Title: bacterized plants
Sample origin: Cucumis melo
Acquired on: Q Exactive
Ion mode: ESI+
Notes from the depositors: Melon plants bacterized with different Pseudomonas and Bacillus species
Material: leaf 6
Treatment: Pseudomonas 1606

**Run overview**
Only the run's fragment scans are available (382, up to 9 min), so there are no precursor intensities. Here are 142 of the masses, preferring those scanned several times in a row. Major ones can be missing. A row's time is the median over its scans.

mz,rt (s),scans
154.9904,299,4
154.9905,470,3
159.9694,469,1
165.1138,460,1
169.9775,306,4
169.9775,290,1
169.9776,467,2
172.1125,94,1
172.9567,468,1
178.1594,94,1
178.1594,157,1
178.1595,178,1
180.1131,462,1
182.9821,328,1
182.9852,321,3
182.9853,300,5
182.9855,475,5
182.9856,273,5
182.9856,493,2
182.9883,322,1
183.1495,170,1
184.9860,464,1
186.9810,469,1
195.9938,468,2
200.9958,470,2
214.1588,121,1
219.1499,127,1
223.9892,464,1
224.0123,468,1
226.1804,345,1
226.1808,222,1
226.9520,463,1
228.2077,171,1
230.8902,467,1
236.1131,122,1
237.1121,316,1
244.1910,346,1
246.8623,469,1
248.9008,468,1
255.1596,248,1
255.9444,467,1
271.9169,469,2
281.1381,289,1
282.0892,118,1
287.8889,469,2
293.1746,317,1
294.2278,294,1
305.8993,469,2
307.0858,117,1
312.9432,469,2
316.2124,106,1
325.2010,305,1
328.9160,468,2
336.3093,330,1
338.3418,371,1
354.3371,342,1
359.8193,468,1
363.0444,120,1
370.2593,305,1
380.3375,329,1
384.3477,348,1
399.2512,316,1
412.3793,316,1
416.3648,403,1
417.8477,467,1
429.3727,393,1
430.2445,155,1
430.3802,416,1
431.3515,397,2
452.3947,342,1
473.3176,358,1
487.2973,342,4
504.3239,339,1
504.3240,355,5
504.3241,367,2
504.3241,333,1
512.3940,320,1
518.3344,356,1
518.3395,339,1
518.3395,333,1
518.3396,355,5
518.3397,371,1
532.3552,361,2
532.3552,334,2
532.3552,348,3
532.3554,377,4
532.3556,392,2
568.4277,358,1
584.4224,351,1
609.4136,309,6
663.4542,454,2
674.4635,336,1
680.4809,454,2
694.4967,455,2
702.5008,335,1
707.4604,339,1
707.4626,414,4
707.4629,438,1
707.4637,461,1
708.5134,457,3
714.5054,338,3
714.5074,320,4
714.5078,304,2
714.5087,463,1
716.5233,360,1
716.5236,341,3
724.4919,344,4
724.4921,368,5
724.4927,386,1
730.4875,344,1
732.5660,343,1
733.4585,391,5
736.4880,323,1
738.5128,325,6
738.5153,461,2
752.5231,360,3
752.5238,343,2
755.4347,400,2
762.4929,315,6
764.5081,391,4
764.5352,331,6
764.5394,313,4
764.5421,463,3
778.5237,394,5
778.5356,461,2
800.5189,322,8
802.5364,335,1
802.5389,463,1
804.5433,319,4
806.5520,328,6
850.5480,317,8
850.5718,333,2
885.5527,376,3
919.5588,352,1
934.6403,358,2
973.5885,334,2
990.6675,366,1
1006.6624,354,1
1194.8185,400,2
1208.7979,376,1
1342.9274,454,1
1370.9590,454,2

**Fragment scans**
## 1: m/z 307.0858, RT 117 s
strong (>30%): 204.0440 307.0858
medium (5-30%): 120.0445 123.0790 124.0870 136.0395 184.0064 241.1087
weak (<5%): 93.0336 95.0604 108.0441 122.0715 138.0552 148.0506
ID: Likely Cc1cc(C)nc(NS(=O)(=O)c2ccc(NC=O)cc2)n1 (C13H14N4O3S, [M+H]+). (p = 0.73). Class: Benzene and substituted derivatives.
Ranked candidates for C13H14N4O3S [M+H]+: Cc1cc(C)nc(NS(=O)(=O)c2ccc(NC=O)cc2)n1 (0.73); not listed (0.27)
Peak assignments: 307.0858 = precursor; 241.1087 = C13H13N4O+; 204.0440 = C6H10N3O3S+; 184.0064 = C7H6NO3S+ (*S(=O)(=O)c1ccc(NC=O)cc1); 148.0506 = C7H6N3O+; 136.0395 = C7H6NO2+; 124.0870 = C6H10N3+ (*Nc1nc(C)cc(C)n1); 123.0790 = C6H9N3+•; 122.0715 = C6H8N3+ (*Nc1nc(C)cc(C)n1); 120.0445 = C7H6NO+ (*c1ccc(NC=O)cc1); 108.0441 = C6H6NO+; 93.0336 = C6H5O+

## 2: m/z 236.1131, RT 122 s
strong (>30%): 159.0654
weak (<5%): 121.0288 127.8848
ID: [M+NH4]+ of C9H14O6; probably triacetin, CC(=O)OCC(COC(C)=O)OC(C)=O or a near isomer. (p = 0.88).
Ranked candidates for C9H14O6 [M+NH4]+: triacetin, CC(=O)OCC(COC(C)=O)OC(C)=O (0.45); not listed (0.55)
Peak assignments: 159.0654 = C7H11O4+

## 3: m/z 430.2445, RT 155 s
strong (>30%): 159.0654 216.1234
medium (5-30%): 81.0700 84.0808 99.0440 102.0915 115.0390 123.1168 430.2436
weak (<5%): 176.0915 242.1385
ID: Likely COC(=O)CCC(=O)OCCN1C(C)(C)CC(OC(=O)CCC(=O)OC)CC1(C)C (C21H35NO8, [M+H]+). (p = 0.78). Class: Carboxylic acids and derivatives.
Ranked candidates for C21H35NO8 [M+H]+: COC(=O)CCC(=O)OCCN1C(C)(C)CC(OC(=O)CCC(=O)OC)CC1(C)C (0.78); not listed (0.22)
Peak assignments: 430.2436 = precursor; 242.1385 = C12H20NO4+; 216.1234 = C10H18NO4+; 176.0915 = C7H14NO4+; 159.0654 = C7H11O4+ (*CCOC(=O)CCC(=O)OC); 123.1168 = C9H15+; 115.0390 = C5H7O3+ (*C(=O)CCC(=O)OC); 102.0915 = C5H12NO+; 99.0440 = C5H7O2+; 84.0808 = C5H10N+ tetrahydropyridinium (piperidine type); 81.0700 = C6H9+

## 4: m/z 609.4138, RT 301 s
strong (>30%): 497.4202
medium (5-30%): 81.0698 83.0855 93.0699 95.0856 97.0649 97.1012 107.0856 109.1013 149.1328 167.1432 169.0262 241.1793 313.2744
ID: Likely formula C31H61O9P ([M+H]+, ion C31H62O9P+). (p = 0.93). Class: Glycerophospholipids.
Ranked candidates for C31H61O9P [M+H]+: CCCCCCCCCCCCCCCC(=O)OCC(COP(=O)(O)OC)OC(=O)CCCCCCCCCCO (in silico) (0.16); CCCCCCCCCCCCCCCC(=O)OC(COC(=O)CCCCCCCCCCO)COP(=O)(O)OC (in silico) (0.03); not listed (0.81)
Peak assignments: 497.4202 = C30H57O5+; 313.2744 = C19H37O3+; 241.1793 = C14H25O3+; 169.0262 = C4H10O5P+; 167.1432 = C11H19O+; 149.1328 = C11H17+; 109.1013 = C8H13+; 107.0856 = C8H11+; 97.1012 = C7H13+; 97.0649 = C6H9O+; 95.0856 = C7H11+; 93.0699 = C7H9+; 83.0855 = C6H11+; 81.0698 = C6H9+

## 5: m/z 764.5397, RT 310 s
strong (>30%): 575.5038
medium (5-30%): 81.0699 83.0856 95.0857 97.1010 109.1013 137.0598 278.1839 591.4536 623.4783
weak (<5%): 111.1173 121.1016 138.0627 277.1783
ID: Likely formula C40H75O10P ([M+NH4]+, ion C40H79NO10P+). (p = 0.94). Class: Glycerophospholipids.
Peak assignments: 623.4783 = C37H68O5P+; 575.5038 = C37H67O4+; 137.0598 = C8H9O2+; 121.1016 = C9H13+; 111.1173 = C8H15+; 109.1013 = C8H13+; 97.1010 = C7H13+; 95.0857 = C7H11+; 83.0856 = C6H11+; 81.0699 = C6H9+

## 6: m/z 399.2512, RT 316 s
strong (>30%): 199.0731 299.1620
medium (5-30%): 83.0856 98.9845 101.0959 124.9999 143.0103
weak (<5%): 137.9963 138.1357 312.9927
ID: [M+H]+, C18H39O7P, O(CCOCCCC)P(=O)(OCCOCCCC)OCCOCCCC, Tri(butoxyethyl)phosphate [level 2] Stereochemistry is not determined. Belongs to Organic phosphoric acids and derivatives.
Peak assignments: 299.1620 = C12H28O6P+ (*OP(=O)(OCCOCCCC)OCCOCCCC); 199.0731 = C6H16O5P+; 143.0103 = C2H8O5P+; 124.9999 = C2H6O4P+; 101.0959 = C6H13O+ (*CCOCCCC); 98.9845 = H4O4P+; 83.0856 = C6H11+

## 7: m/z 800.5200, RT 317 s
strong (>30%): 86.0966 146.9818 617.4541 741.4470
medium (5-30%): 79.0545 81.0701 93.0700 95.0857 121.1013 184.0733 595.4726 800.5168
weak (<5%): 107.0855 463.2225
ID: Likely formula C44H76NO8P ([M+Na]+, ion C44H76NNaO8P+). (p = 0.95). Class: Glycerophospholipids.
Peak assignments: 800.5168 = precursor; 741.4470 = C41H67NaO8P+; 146.9818 = C2H5NaO4P+; 121.1013 = C9H13+; 107.0855 = C8H11+; 95.0857 = C7H11+; 93.0700 = C7H9+; 86.0966 = C5H12N+; 81.0701 = C6H9+; 79.0545 = C6H7+

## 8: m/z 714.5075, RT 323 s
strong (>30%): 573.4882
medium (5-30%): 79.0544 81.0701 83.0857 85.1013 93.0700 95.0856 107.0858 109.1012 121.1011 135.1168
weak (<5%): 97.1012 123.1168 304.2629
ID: PE 34:3, C39H72NO8P, [M+H]+; phosphatidylethanolamine by its class-specific fragments.
Peak assignments: 573.4882 = C37H65O4+; 304.2629 = C20H34NO+; 135.1168 = C10H15+; 123.1168 = C9H15+; 121.1011 = C9H13+; 109.1012 = C8H13+; 107.0858 = C8H11+; 95.0856 = C7H11+; 93.0700 = C7H9+; 85.1013 = C6H13+; 83.0857 = C6H11+; 81.0701 = C6H9+; 79.0544 = C6H7+

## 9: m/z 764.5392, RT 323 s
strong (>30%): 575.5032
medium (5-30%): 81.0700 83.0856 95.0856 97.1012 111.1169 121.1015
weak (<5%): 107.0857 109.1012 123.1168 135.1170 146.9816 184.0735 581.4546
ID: Likely formula C40H75O10P ([M+NH4]+, ion C40H79NO10P+). (p = 0.97). Class: Glycerophospholipids.
Peak assignments: 575.5032 = C37H67O4+; 184.0735 = C5H15NO4P+; 135.1170 = C10H15+; 121.1015 = C9H13+; 111.1169 = C8H15+; 109.1012 = C8H13+; 97.1012 = C7H13+; 95.0856 = C7H11+; 83.0856 = C6H11+; 81.0700 = C6H9+

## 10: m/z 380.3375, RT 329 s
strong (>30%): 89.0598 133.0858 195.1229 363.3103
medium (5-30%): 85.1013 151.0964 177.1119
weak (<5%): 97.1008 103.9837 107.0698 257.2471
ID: [M+NH4]+ of C20H42O5; probably 3,6,9,12-Tetraoxatetracosan-1-ol, CCCCCCCCCCCCOCCOCCOCCOCCO or a near isomer. (p = 0.83). Class: Organooxygen compounds.
Peak assignments: 363.3103 = C20H43O5+; 195.1229 = C8H19O5+; 151.0964 = C6H15O4+; 107.0698 = C4H11O3+; 85.1013 = C6H13+

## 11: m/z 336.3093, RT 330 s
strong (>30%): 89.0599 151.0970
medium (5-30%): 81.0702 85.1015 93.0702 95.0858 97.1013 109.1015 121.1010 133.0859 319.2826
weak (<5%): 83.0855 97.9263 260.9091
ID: [M+NH4]+ of C18H38O4; probably Triethylene Glycol Monododecyl Ether, CCCCCCCCCCCCOCCOCCOCCO or a near isomer. (p = 0.70). Class: Organooxygen compounds.
Peak assignments: 151.0970 = C6H15O4+; 121.1010 = C9H13+; 109.1015 = C8H13+; 97.1013 = C7H13+; 95.0858 = C7H11+; 93.0702 = C7H9+; 85.1015 = C6H13+; 83.0855 = C6H11+; 81.0702 = C6H9+

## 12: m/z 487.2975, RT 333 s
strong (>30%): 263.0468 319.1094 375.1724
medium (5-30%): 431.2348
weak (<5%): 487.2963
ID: [M+H]+ of C29H43O4P; best candidate, uncertain: CC(C)(C)c1cc2c(c(C(C)(C)C)c1)OP(=O)(O)Oc1c(cc(C(C)(C)C)cc1C(C)(C)C)C2. (p = 0.54). Class: Organic phosphoric acids and derivatives.
Ranked candidates for C29H43O4P [M+H]+: CC(C)(C)c1cc2c(c(C(C)(C)C)c1)OP(=O)(O)Oc1c(cc(C(C)(C)C)cc1C(C)(C)C)C2 (0.54); CC(C)(C)c1ccc2c(C(C)(C)C)c1Cc1c(C(C)(C)C)ccc(c1C(C)(C)C)OP(=O)(O)O2 (0.04); COP1(=O)Oc2c(cc(C(C)(C)C)cc2C(C)(C)C)-c2cc(C(C)(C)C)cc(C(C)(C)C)c2O1 (0.04); CC(C)(C)c1cc2c(c(C(C)(C)C)c1)Cc1c(cc(C(C)(C)C)cc1C(C)(C)C)OP(=O)(O)O2 (0.04); not listed (0.34)
Peak assignments: 487.2963 = precursor; 431.2348 = C25H36O4P+; 375.1724 = C21H28O4P+; 319.1094 = C17H20O4P+; 263.0468 = C13H12O4P+

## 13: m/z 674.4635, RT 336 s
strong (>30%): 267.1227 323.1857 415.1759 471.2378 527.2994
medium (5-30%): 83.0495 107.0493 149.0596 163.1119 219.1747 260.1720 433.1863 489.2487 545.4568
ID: Likely CC(C)(C)c1cc(CCC(=O)OCC(CO)(CO)COC(=O)CCc2cc(C(C)(C)C)c(O)c(C(C)(C)C)c2)cc(C(C)(C)C)c1O (C39H60O8, [M+NH4]+). (p = 0.77). Class: Benzene and substituted derivatives.
Ranked candidates for C39H60O8 [M+NH4]+: CC(C)(C)c1cc(CCC(=O)OCC(CO)(CO)COC(=O)CCc2cc(C(C)(C)C)c(O)c(C(C)(C)C)c2)cc(C(C)(C)C)c1O (0.77); not listed (0.23)
Peak assignments: 545.4568 = C35H61O4+; 489.2487 = C27H37O8+; 433.1863 = C23H29O8+; 323.1857 = C18H27O5+; 267.1227 = C14H19O5+; 219.1747 = C15H23O+ (*Cc1cc(C(C)(C)C)c(O)c(C(C)(C)C)c1); 163.1119 = C11H15O+; 149.0596 = C9H9O2+; 107.0493 = C7H7O+ hydroxybenzyl; 83.0495 = C5H7O+

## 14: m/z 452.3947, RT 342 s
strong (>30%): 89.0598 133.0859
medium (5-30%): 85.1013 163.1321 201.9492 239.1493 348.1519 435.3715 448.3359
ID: [M+NH4]+ of C24H50O6; probably CCCCCCCCCCCCCCOCCOCCOCCOCCOCCO or a near isomer. (p = 0.72). Class: Organooxygen compounds.
Peak assignments: 239.1493 = C10H23O6+; 163.1321 = C8H19O3+; 85.1013 = C6H13+

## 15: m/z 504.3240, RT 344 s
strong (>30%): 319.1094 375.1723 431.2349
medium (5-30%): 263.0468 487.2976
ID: [M+NH4]+ of C29H43O4P; best candidate, uncertain: CC(C)(C)c1cc2c(c(C(C)(C)C)c1)OP(=O)(O)Oc1c(cc(C(C)(C)C)cc1C(C)(C)C)C2. (p = 0.63).
Ranked candidates for C29H43O4P [M+NH4]+: CC(C)(C)c1cc2c(c(C(C)(C)C)c1)OP(=O)(O)Oc1c(cc(C(C)(C)C)cc1C(C)(C)C)C2 (0.63); not listed (0.37)
Peak assignments: 487.2976 = C29H44O4P+; 431.2349 = C25H36O4P+; 375.1723 = C21H28O4P+; 319.1094 = C17H20O4P+; 263.0468 = C13H12O4P+

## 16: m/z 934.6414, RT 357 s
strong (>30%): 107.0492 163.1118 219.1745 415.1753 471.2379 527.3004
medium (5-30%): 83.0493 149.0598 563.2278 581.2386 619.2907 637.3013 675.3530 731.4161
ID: Likely CC(C)(C)c1cc(CCC(=O)OCC(CO)(COC(=O)CCc2cc(C(C)(C)C)c(O)c(C(C)(C)C)c2)COC(=O)CCc2cc(C(C)(C)C)c(O)c(C(C)(C)C)c2)cc(C(C)(C)C)c1O (C56H84O10, [M+NH4]+). (p = 0.75). Class: Benzene and substituted derivatives.
Ranked candidates for C56H84O10 [M+NH4]+: CC(C)(C)c1cc(CCC(=O)OCC(CO)(COC(=O)CCc2cc(C(C)(C)C)c(O)c(C(C)(C)C)c2)COC(=O)CCc2cc(C(C)(C)C)c(O)c(C(C)(C)C)c2)cc(C(C)(C)C)c1O (0.75); not listed (0.25)
Peak assignments: 637.3013 = C36H45O10+; 581.2386 = C32H37O10+; 527.3004 = C31H43O7+; 471.2379 = C27H35O7+; 415.1753 = C23H27O7+; 219.1745 = C15H23O+ (*Cc1cc(C(C)(C)C)c(O)c(C(C)(C)C)c1); 163.1118 = C11H15O+; 149.0598 = C9H9O2+; 107.0492 = C7H7O+ hydroxybenzyl; 83.0493 = C5H7O+

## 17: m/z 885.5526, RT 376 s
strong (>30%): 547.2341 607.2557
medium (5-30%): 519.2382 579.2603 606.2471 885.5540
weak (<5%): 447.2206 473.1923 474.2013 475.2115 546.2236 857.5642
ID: [M+H]+ of C55H72N4O6; a weak lead is Pheophytin-b, C=Cc1c(C)c2cc3nc(c4c5[nH]c(cc6nc(cc1[nH]2)C(C=O)=C6CC)c(C)c5C(=O)C4C(=O)OC)C(CCC(=O)OCC=C(C)CCCC(C)CCCC(C)CCCC(C)C)C3C or something close to it. (p = 0.67). Class: Tetrapyrroles and derivatives.
Peak assignments: 885.5540 = precursor; 607.2557 = C35H35N4O6+; 606.2471 = C35H34N4O6+•; 579.2603 = C34H35N4O5+; 547.2341 = C33H31N4O4+; 519.2382 = C32H31N4O3+

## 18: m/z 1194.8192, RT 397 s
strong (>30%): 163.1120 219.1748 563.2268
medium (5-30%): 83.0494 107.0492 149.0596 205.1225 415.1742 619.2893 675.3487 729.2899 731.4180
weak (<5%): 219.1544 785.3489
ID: Likely Antioxidant 1010, CC(C)(C)c1cc(CCC(=O)OCC(COC(=O)CCc2cc(C(C)(C)C)c(O)c(C(C)(C)C)c2)(COC(=O)CCc2cc(C(C)(C)C)c(O)c(C(C)(C)C)c2)COC(=O)CCc2cc(C(C)(C)C)c(O)c(C(C)(C)C)c2)cc(C(C)(C)C)c1O (C73H108O12, [M+NH4]+). (p = 0.85).
Ranked candidates for C73H108O12 [M+NH4]+: Antioxidant 1010, CC(C)(C)c1cc(CCC(=O)OCC(COC(=O)CCc2cc(C(C)(C)C)c(O)c(C(C)(C)C)c2)(COC(=O)CCc2cc(C(C)(C)C)c(O)c(C(C)(C)C)c2)COC(=O)CCc2cc(C(C)(C)C)c(O)c(C(C)(C)C)c2)cc(C(C)(C)C)c1O (0.85); not listed (0.15)
Peak assignments: 731.4180 = C44H59O9+; 729.2899 = C41H45O12+; 415.1742 = C23H27O7+; 219.1748 = C15H23O+ (*Cc1cc(C(C)(C)C)c(O)c(C(C)(C)C)c1); 205.1225 = C13H17O2+; 163.1120 = C11H15O+; 149.0596 = C9H9O2+; 107.0492 = C7H7O+ hydroxybenzyl; 83.0494 = C5H7O+

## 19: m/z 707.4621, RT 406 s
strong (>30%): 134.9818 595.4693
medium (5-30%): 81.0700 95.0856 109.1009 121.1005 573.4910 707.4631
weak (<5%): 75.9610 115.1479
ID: Likely formula C38H69O8P ([M+Na]+, ion C38H69NaO8P+). (p = 0.93). Class: Glycerophospholipids.
Peak assignments: 707.4631 = precursor; 134.9818 = CH5NaO4P+; 121.1005 = C9H13+; 115.1479 = C8H19+; 109.1009 = C8H13+; 95.0856 = C7H11+; 81.0700 = C6H9+

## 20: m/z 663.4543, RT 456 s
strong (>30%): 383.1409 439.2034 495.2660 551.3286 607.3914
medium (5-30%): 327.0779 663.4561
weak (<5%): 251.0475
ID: [M+H]+, C42H63O4P, CC(C)(C)c1cc(C(C)(C)C)ccc1OP(=O)(Oc1ccc(C(C)(C)C)cc1C(C)(C)C)Oc1ccc(C(C)(C)C)cc1C(C)(C)C, Tris(2,4-di-tert-butylphenyl)phosphate [level 2] No standard was run, so an isomer is possible. Belongs to Organic phosphoric acids and derivatives.
Peak assignments: 663.4561 = precursor; 607.3914 = C38H56O4P+; 551.3286 = C34H48O4P+; 495.2660 = C30H40O4P+; 439.2034 = C26H32O4P+; 383.1409 = C22H24O4P+

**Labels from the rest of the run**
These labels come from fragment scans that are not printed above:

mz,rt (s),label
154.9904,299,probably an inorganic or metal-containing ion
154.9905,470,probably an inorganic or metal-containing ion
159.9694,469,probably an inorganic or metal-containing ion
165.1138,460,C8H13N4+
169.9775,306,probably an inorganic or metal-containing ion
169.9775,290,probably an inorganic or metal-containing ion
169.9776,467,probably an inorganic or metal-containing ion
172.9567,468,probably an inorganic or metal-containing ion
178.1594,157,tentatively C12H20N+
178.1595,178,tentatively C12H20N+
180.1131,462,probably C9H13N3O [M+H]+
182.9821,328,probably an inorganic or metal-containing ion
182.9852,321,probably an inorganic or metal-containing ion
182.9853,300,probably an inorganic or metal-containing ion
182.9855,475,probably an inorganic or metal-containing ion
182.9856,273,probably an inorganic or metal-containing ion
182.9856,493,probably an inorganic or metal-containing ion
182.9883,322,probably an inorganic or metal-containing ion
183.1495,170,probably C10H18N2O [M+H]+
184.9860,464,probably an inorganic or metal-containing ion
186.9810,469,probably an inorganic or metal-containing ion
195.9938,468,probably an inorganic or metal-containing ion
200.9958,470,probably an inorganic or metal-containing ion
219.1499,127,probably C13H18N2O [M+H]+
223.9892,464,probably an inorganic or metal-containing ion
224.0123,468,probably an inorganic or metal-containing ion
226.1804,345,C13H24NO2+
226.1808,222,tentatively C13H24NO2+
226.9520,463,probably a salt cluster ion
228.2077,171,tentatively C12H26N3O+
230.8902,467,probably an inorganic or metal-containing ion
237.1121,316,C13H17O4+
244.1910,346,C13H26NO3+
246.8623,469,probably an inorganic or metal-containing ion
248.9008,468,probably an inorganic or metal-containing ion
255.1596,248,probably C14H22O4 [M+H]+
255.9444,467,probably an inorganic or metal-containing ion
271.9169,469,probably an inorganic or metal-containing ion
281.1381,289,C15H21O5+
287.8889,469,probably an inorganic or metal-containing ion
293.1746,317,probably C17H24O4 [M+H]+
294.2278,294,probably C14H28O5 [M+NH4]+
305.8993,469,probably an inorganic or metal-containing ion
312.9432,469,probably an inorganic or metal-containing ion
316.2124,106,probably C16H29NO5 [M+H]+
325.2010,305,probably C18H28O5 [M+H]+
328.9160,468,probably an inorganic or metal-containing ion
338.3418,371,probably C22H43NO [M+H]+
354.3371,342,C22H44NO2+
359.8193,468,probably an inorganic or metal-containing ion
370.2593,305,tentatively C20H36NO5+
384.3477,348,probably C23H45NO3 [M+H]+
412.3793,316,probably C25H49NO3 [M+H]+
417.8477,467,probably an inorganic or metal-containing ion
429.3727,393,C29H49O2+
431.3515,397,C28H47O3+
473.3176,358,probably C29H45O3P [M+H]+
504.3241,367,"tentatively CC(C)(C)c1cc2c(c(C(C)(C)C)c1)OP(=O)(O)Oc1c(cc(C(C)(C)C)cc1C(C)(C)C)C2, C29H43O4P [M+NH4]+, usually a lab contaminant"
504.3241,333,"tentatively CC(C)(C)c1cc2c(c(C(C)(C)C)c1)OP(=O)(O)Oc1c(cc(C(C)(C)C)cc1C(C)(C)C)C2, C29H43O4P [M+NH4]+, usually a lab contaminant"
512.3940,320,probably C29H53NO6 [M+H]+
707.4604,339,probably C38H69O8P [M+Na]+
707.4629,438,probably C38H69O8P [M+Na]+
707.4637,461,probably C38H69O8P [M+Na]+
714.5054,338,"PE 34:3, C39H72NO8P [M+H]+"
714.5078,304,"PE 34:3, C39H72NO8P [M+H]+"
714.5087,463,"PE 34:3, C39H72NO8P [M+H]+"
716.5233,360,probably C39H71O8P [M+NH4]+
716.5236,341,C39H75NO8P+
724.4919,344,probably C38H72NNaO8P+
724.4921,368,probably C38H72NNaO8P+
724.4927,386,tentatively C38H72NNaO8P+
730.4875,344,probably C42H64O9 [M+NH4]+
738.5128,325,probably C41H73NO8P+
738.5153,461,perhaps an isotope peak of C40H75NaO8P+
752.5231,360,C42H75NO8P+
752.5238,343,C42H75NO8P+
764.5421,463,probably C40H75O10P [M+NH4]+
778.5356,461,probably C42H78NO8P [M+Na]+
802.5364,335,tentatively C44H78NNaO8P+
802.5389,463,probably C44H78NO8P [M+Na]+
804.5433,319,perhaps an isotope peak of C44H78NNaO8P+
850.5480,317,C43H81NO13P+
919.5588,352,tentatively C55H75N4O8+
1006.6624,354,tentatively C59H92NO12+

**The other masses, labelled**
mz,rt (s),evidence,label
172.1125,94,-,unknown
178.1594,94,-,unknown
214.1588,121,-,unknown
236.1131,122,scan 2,"likely triacetin or an isomer, C9H14O6 [M+NH4]+"
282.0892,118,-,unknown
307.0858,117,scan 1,"likely Cc1cc(C)nc(NS(=O)(=O)c2ccc(NC=O)cc2)n1, C13H14N4O3S [M+H]+"
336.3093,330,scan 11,"likely Triethylene Glycol Monododecyl Ether or an isomer, C18H38O4 [M+NH4]+, usually a lab contaminant"
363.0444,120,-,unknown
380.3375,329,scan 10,"likely 3,6,9,12-Tetraoxatetracosan-1-ol or an isomer, C20H42O5 [M+NH4]+, usually a lab contaminant"
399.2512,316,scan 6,"putatively Tri(butoxyethyl)phosphate, C18H39O7P [M+H]+, usually a lab contaminant"
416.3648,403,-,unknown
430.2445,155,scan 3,"likely COC(=O)CCC(=O)OCCN1C(C)(C)CC(OC(=O)CCC(=O)OC)CC1(C)C, C21H35NO8 [M+H]+, usually a lab contaminant"
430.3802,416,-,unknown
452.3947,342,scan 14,"likely CCCCCCCCCCCCCCOCCOCCOCCOCCOCCO or an isomer, C24H50O6 [M+NH4]+, usually a lab contaminant"
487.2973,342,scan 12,"tentatively CC(C)(C)c1cc2c(c(C(C)(C)C)c1)OP(=O)(O)Oc1c(cc(C(C)(C)C)cc1C(C)(C)C)C2, C29H43O4P [M+H]+, usually a lab contaminant"
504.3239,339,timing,"probably [M+NH4]+ of the molecule that gives 487.2973 (C29H43O4P), usually a lab contaminant"
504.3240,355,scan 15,"tentatively CC(C)(C)c1cc2c(c(C(C)(C)C)c1)OP(=O)(O)Oc1c(cc(C(C)(C)C)cc1C(C)(C)C)C2, C29H43O4P [M+NH4]+, usually a lab contaminant"
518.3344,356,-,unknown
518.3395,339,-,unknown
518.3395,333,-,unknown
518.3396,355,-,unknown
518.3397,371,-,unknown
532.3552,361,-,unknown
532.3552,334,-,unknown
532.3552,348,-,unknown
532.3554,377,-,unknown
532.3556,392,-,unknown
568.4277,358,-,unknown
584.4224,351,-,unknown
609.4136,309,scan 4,probably C31H61O9P [M+H]+
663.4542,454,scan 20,"putatively Tris(2,4-di-tert-butylphenyl)phosphate, C42H63O4P [M+H]+, usually a lab contaminant"
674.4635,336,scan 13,"likely CC(C)(C)c1cc(CCC(=O)OCC(CO)(CO)COC(=O)CCc2cc(C(C)(C)C)c(O)c(C(C)(C)C)c2)cc(C(C)(C)C)c1O, C39H60O8 [M+NH4]+, usually a lab contaminant"
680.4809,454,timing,"probably [M+NH4]+ of the molecule that gives 663.4542 (putatively Tris(2,4-di-tert-butylphenyl)phosphate), usually a lab contaminant"
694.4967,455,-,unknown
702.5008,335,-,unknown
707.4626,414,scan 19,probably C38H69O8P [M+Na]+
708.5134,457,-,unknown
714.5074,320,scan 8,"PE 34:3, C39H72NO8P [M+H]+"
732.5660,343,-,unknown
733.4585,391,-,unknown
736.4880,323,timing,probably [M+Na]+ of the molecule that gives 714.5074 (PE 34:3)
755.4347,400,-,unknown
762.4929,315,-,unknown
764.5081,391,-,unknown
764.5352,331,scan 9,probably C40H75O10P [M+NH4]+
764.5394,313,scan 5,probably C40H75O10P [M+NH4]+
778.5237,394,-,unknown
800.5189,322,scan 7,probably C44H76NO8P [M+Na]+
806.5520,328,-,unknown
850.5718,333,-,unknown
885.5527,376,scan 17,"tentatively Pheophytin-b or an isomer, C55H72N4O6 [M+H]+"
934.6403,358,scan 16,"likely CC(C)(C)c1cc(CCC(=O)OCC(CO)(COC(=O)CCc2cc(C(C)(C)C)c(O)c(C(C)(C)C)c2)COC(=O)CCc2cc(C(C)(C)C)c(O)c(C(C)(C)C)c2)cc(C(C)(C)C)c1O, C56H84O10 [M+NH4]+, usually a lab contaminant"
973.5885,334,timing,"probably [2M+H]+ of the molecule that gives 504.3241 (C29H43O4P), usually a lab contaminant"
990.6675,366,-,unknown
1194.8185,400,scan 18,"likely Antioxidant 1010, C73H108O12 [M+NH4]+, usually a lab contaminant"
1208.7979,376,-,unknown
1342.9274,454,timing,"probably [2M+NH4]+ of the molecule that gives 663.4542 (putatively Tris(2,4-di-tert-butylphenyl)phosphate), usually a lab contaminant"
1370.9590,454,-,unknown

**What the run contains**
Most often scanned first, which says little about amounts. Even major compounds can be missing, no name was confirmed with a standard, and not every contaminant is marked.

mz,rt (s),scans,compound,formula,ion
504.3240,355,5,"tentatively CC(C)(C)c1cc2c(c(C(C)(C)C)c1)OP(=O)(O)Oc1c(cc(C(C)(C)C)cc1C(C)(C)C)C2, usually a lab contaminant",C29H43O4P,[M+NH4]+
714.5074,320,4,PE 34:3,C39H72NO8P,[M+H]+
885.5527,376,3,tentatively Pheophytin-b or an isomer,C55H72N4O6,[M+H]+
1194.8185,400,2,"likely Antioxidant 1010, usually a lab contaminant",C73H108O12,[M+NH4]+
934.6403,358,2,"likely CC(C)(C)c1cc(CCC(=O)OCC(CO)(COC(=O)CCc2cc(C(C)(C)C)c(O)c(C(C)(C)C)c2)COC(=O)CCc2cc(C(C)(C)C)c(O)c(C(C)(C)C)c2)cc(C(C)(C)C)c1O, usually a lab contaminant",C56H84O10,[M+NH4]+
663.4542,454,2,"putatively Tris(2,4-di-tert-butylphenyl)phosphate, usually a lab contaminant",C42H63O4P,[M+H]+
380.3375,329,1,"likely 3,6,9,12-Tetraoxatetracosan-1-ol or an isomer, usually a lab contaminant",C20H42O5,[M+NH4]+
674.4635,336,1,"likely CC(C)(C)c1cc(CCC(=O)OCC(CO)(CO)COC(=O)CCc2cc(C(C)(C)C)c(O)c(C(C)(C)C)c2)cc(C(C)(C)C)c1O, usually a lab contaminant",C39H60O8,[M+NH4]+
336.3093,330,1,"likely Triethylene Glycol Monododecyl Ether or an isomer, usually a lab contaminant",C18H38O4,[M+NH4]+
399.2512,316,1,"putatively Tri(butoxyethyl)phosphate, usually a lab contaminant",C18H39O7P,[M+H]+
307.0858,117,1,likely Cc1cc(C)nc(NS(=O)(=O)c2ccc(NC=O)cc2)n1,C13H14N4O3S,[M+H]+
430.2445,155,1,"likely COC(=O)CCC(=O)OCCN1C(C)(C)CC(OC(=O)CCC(=O)OC)CC1(C)C, usually a lab contaminant",C21H35NO8,[M+H]+
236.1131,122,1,likely triacetin or an isomer,C9H14O6,[M+NH4]+
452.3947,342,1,"likely CCCCCCCCCCCCCCOCCOCCOCCOCCOCCO or an isomer, usually a lab contaminant",C24H50O6,[M+NH4]+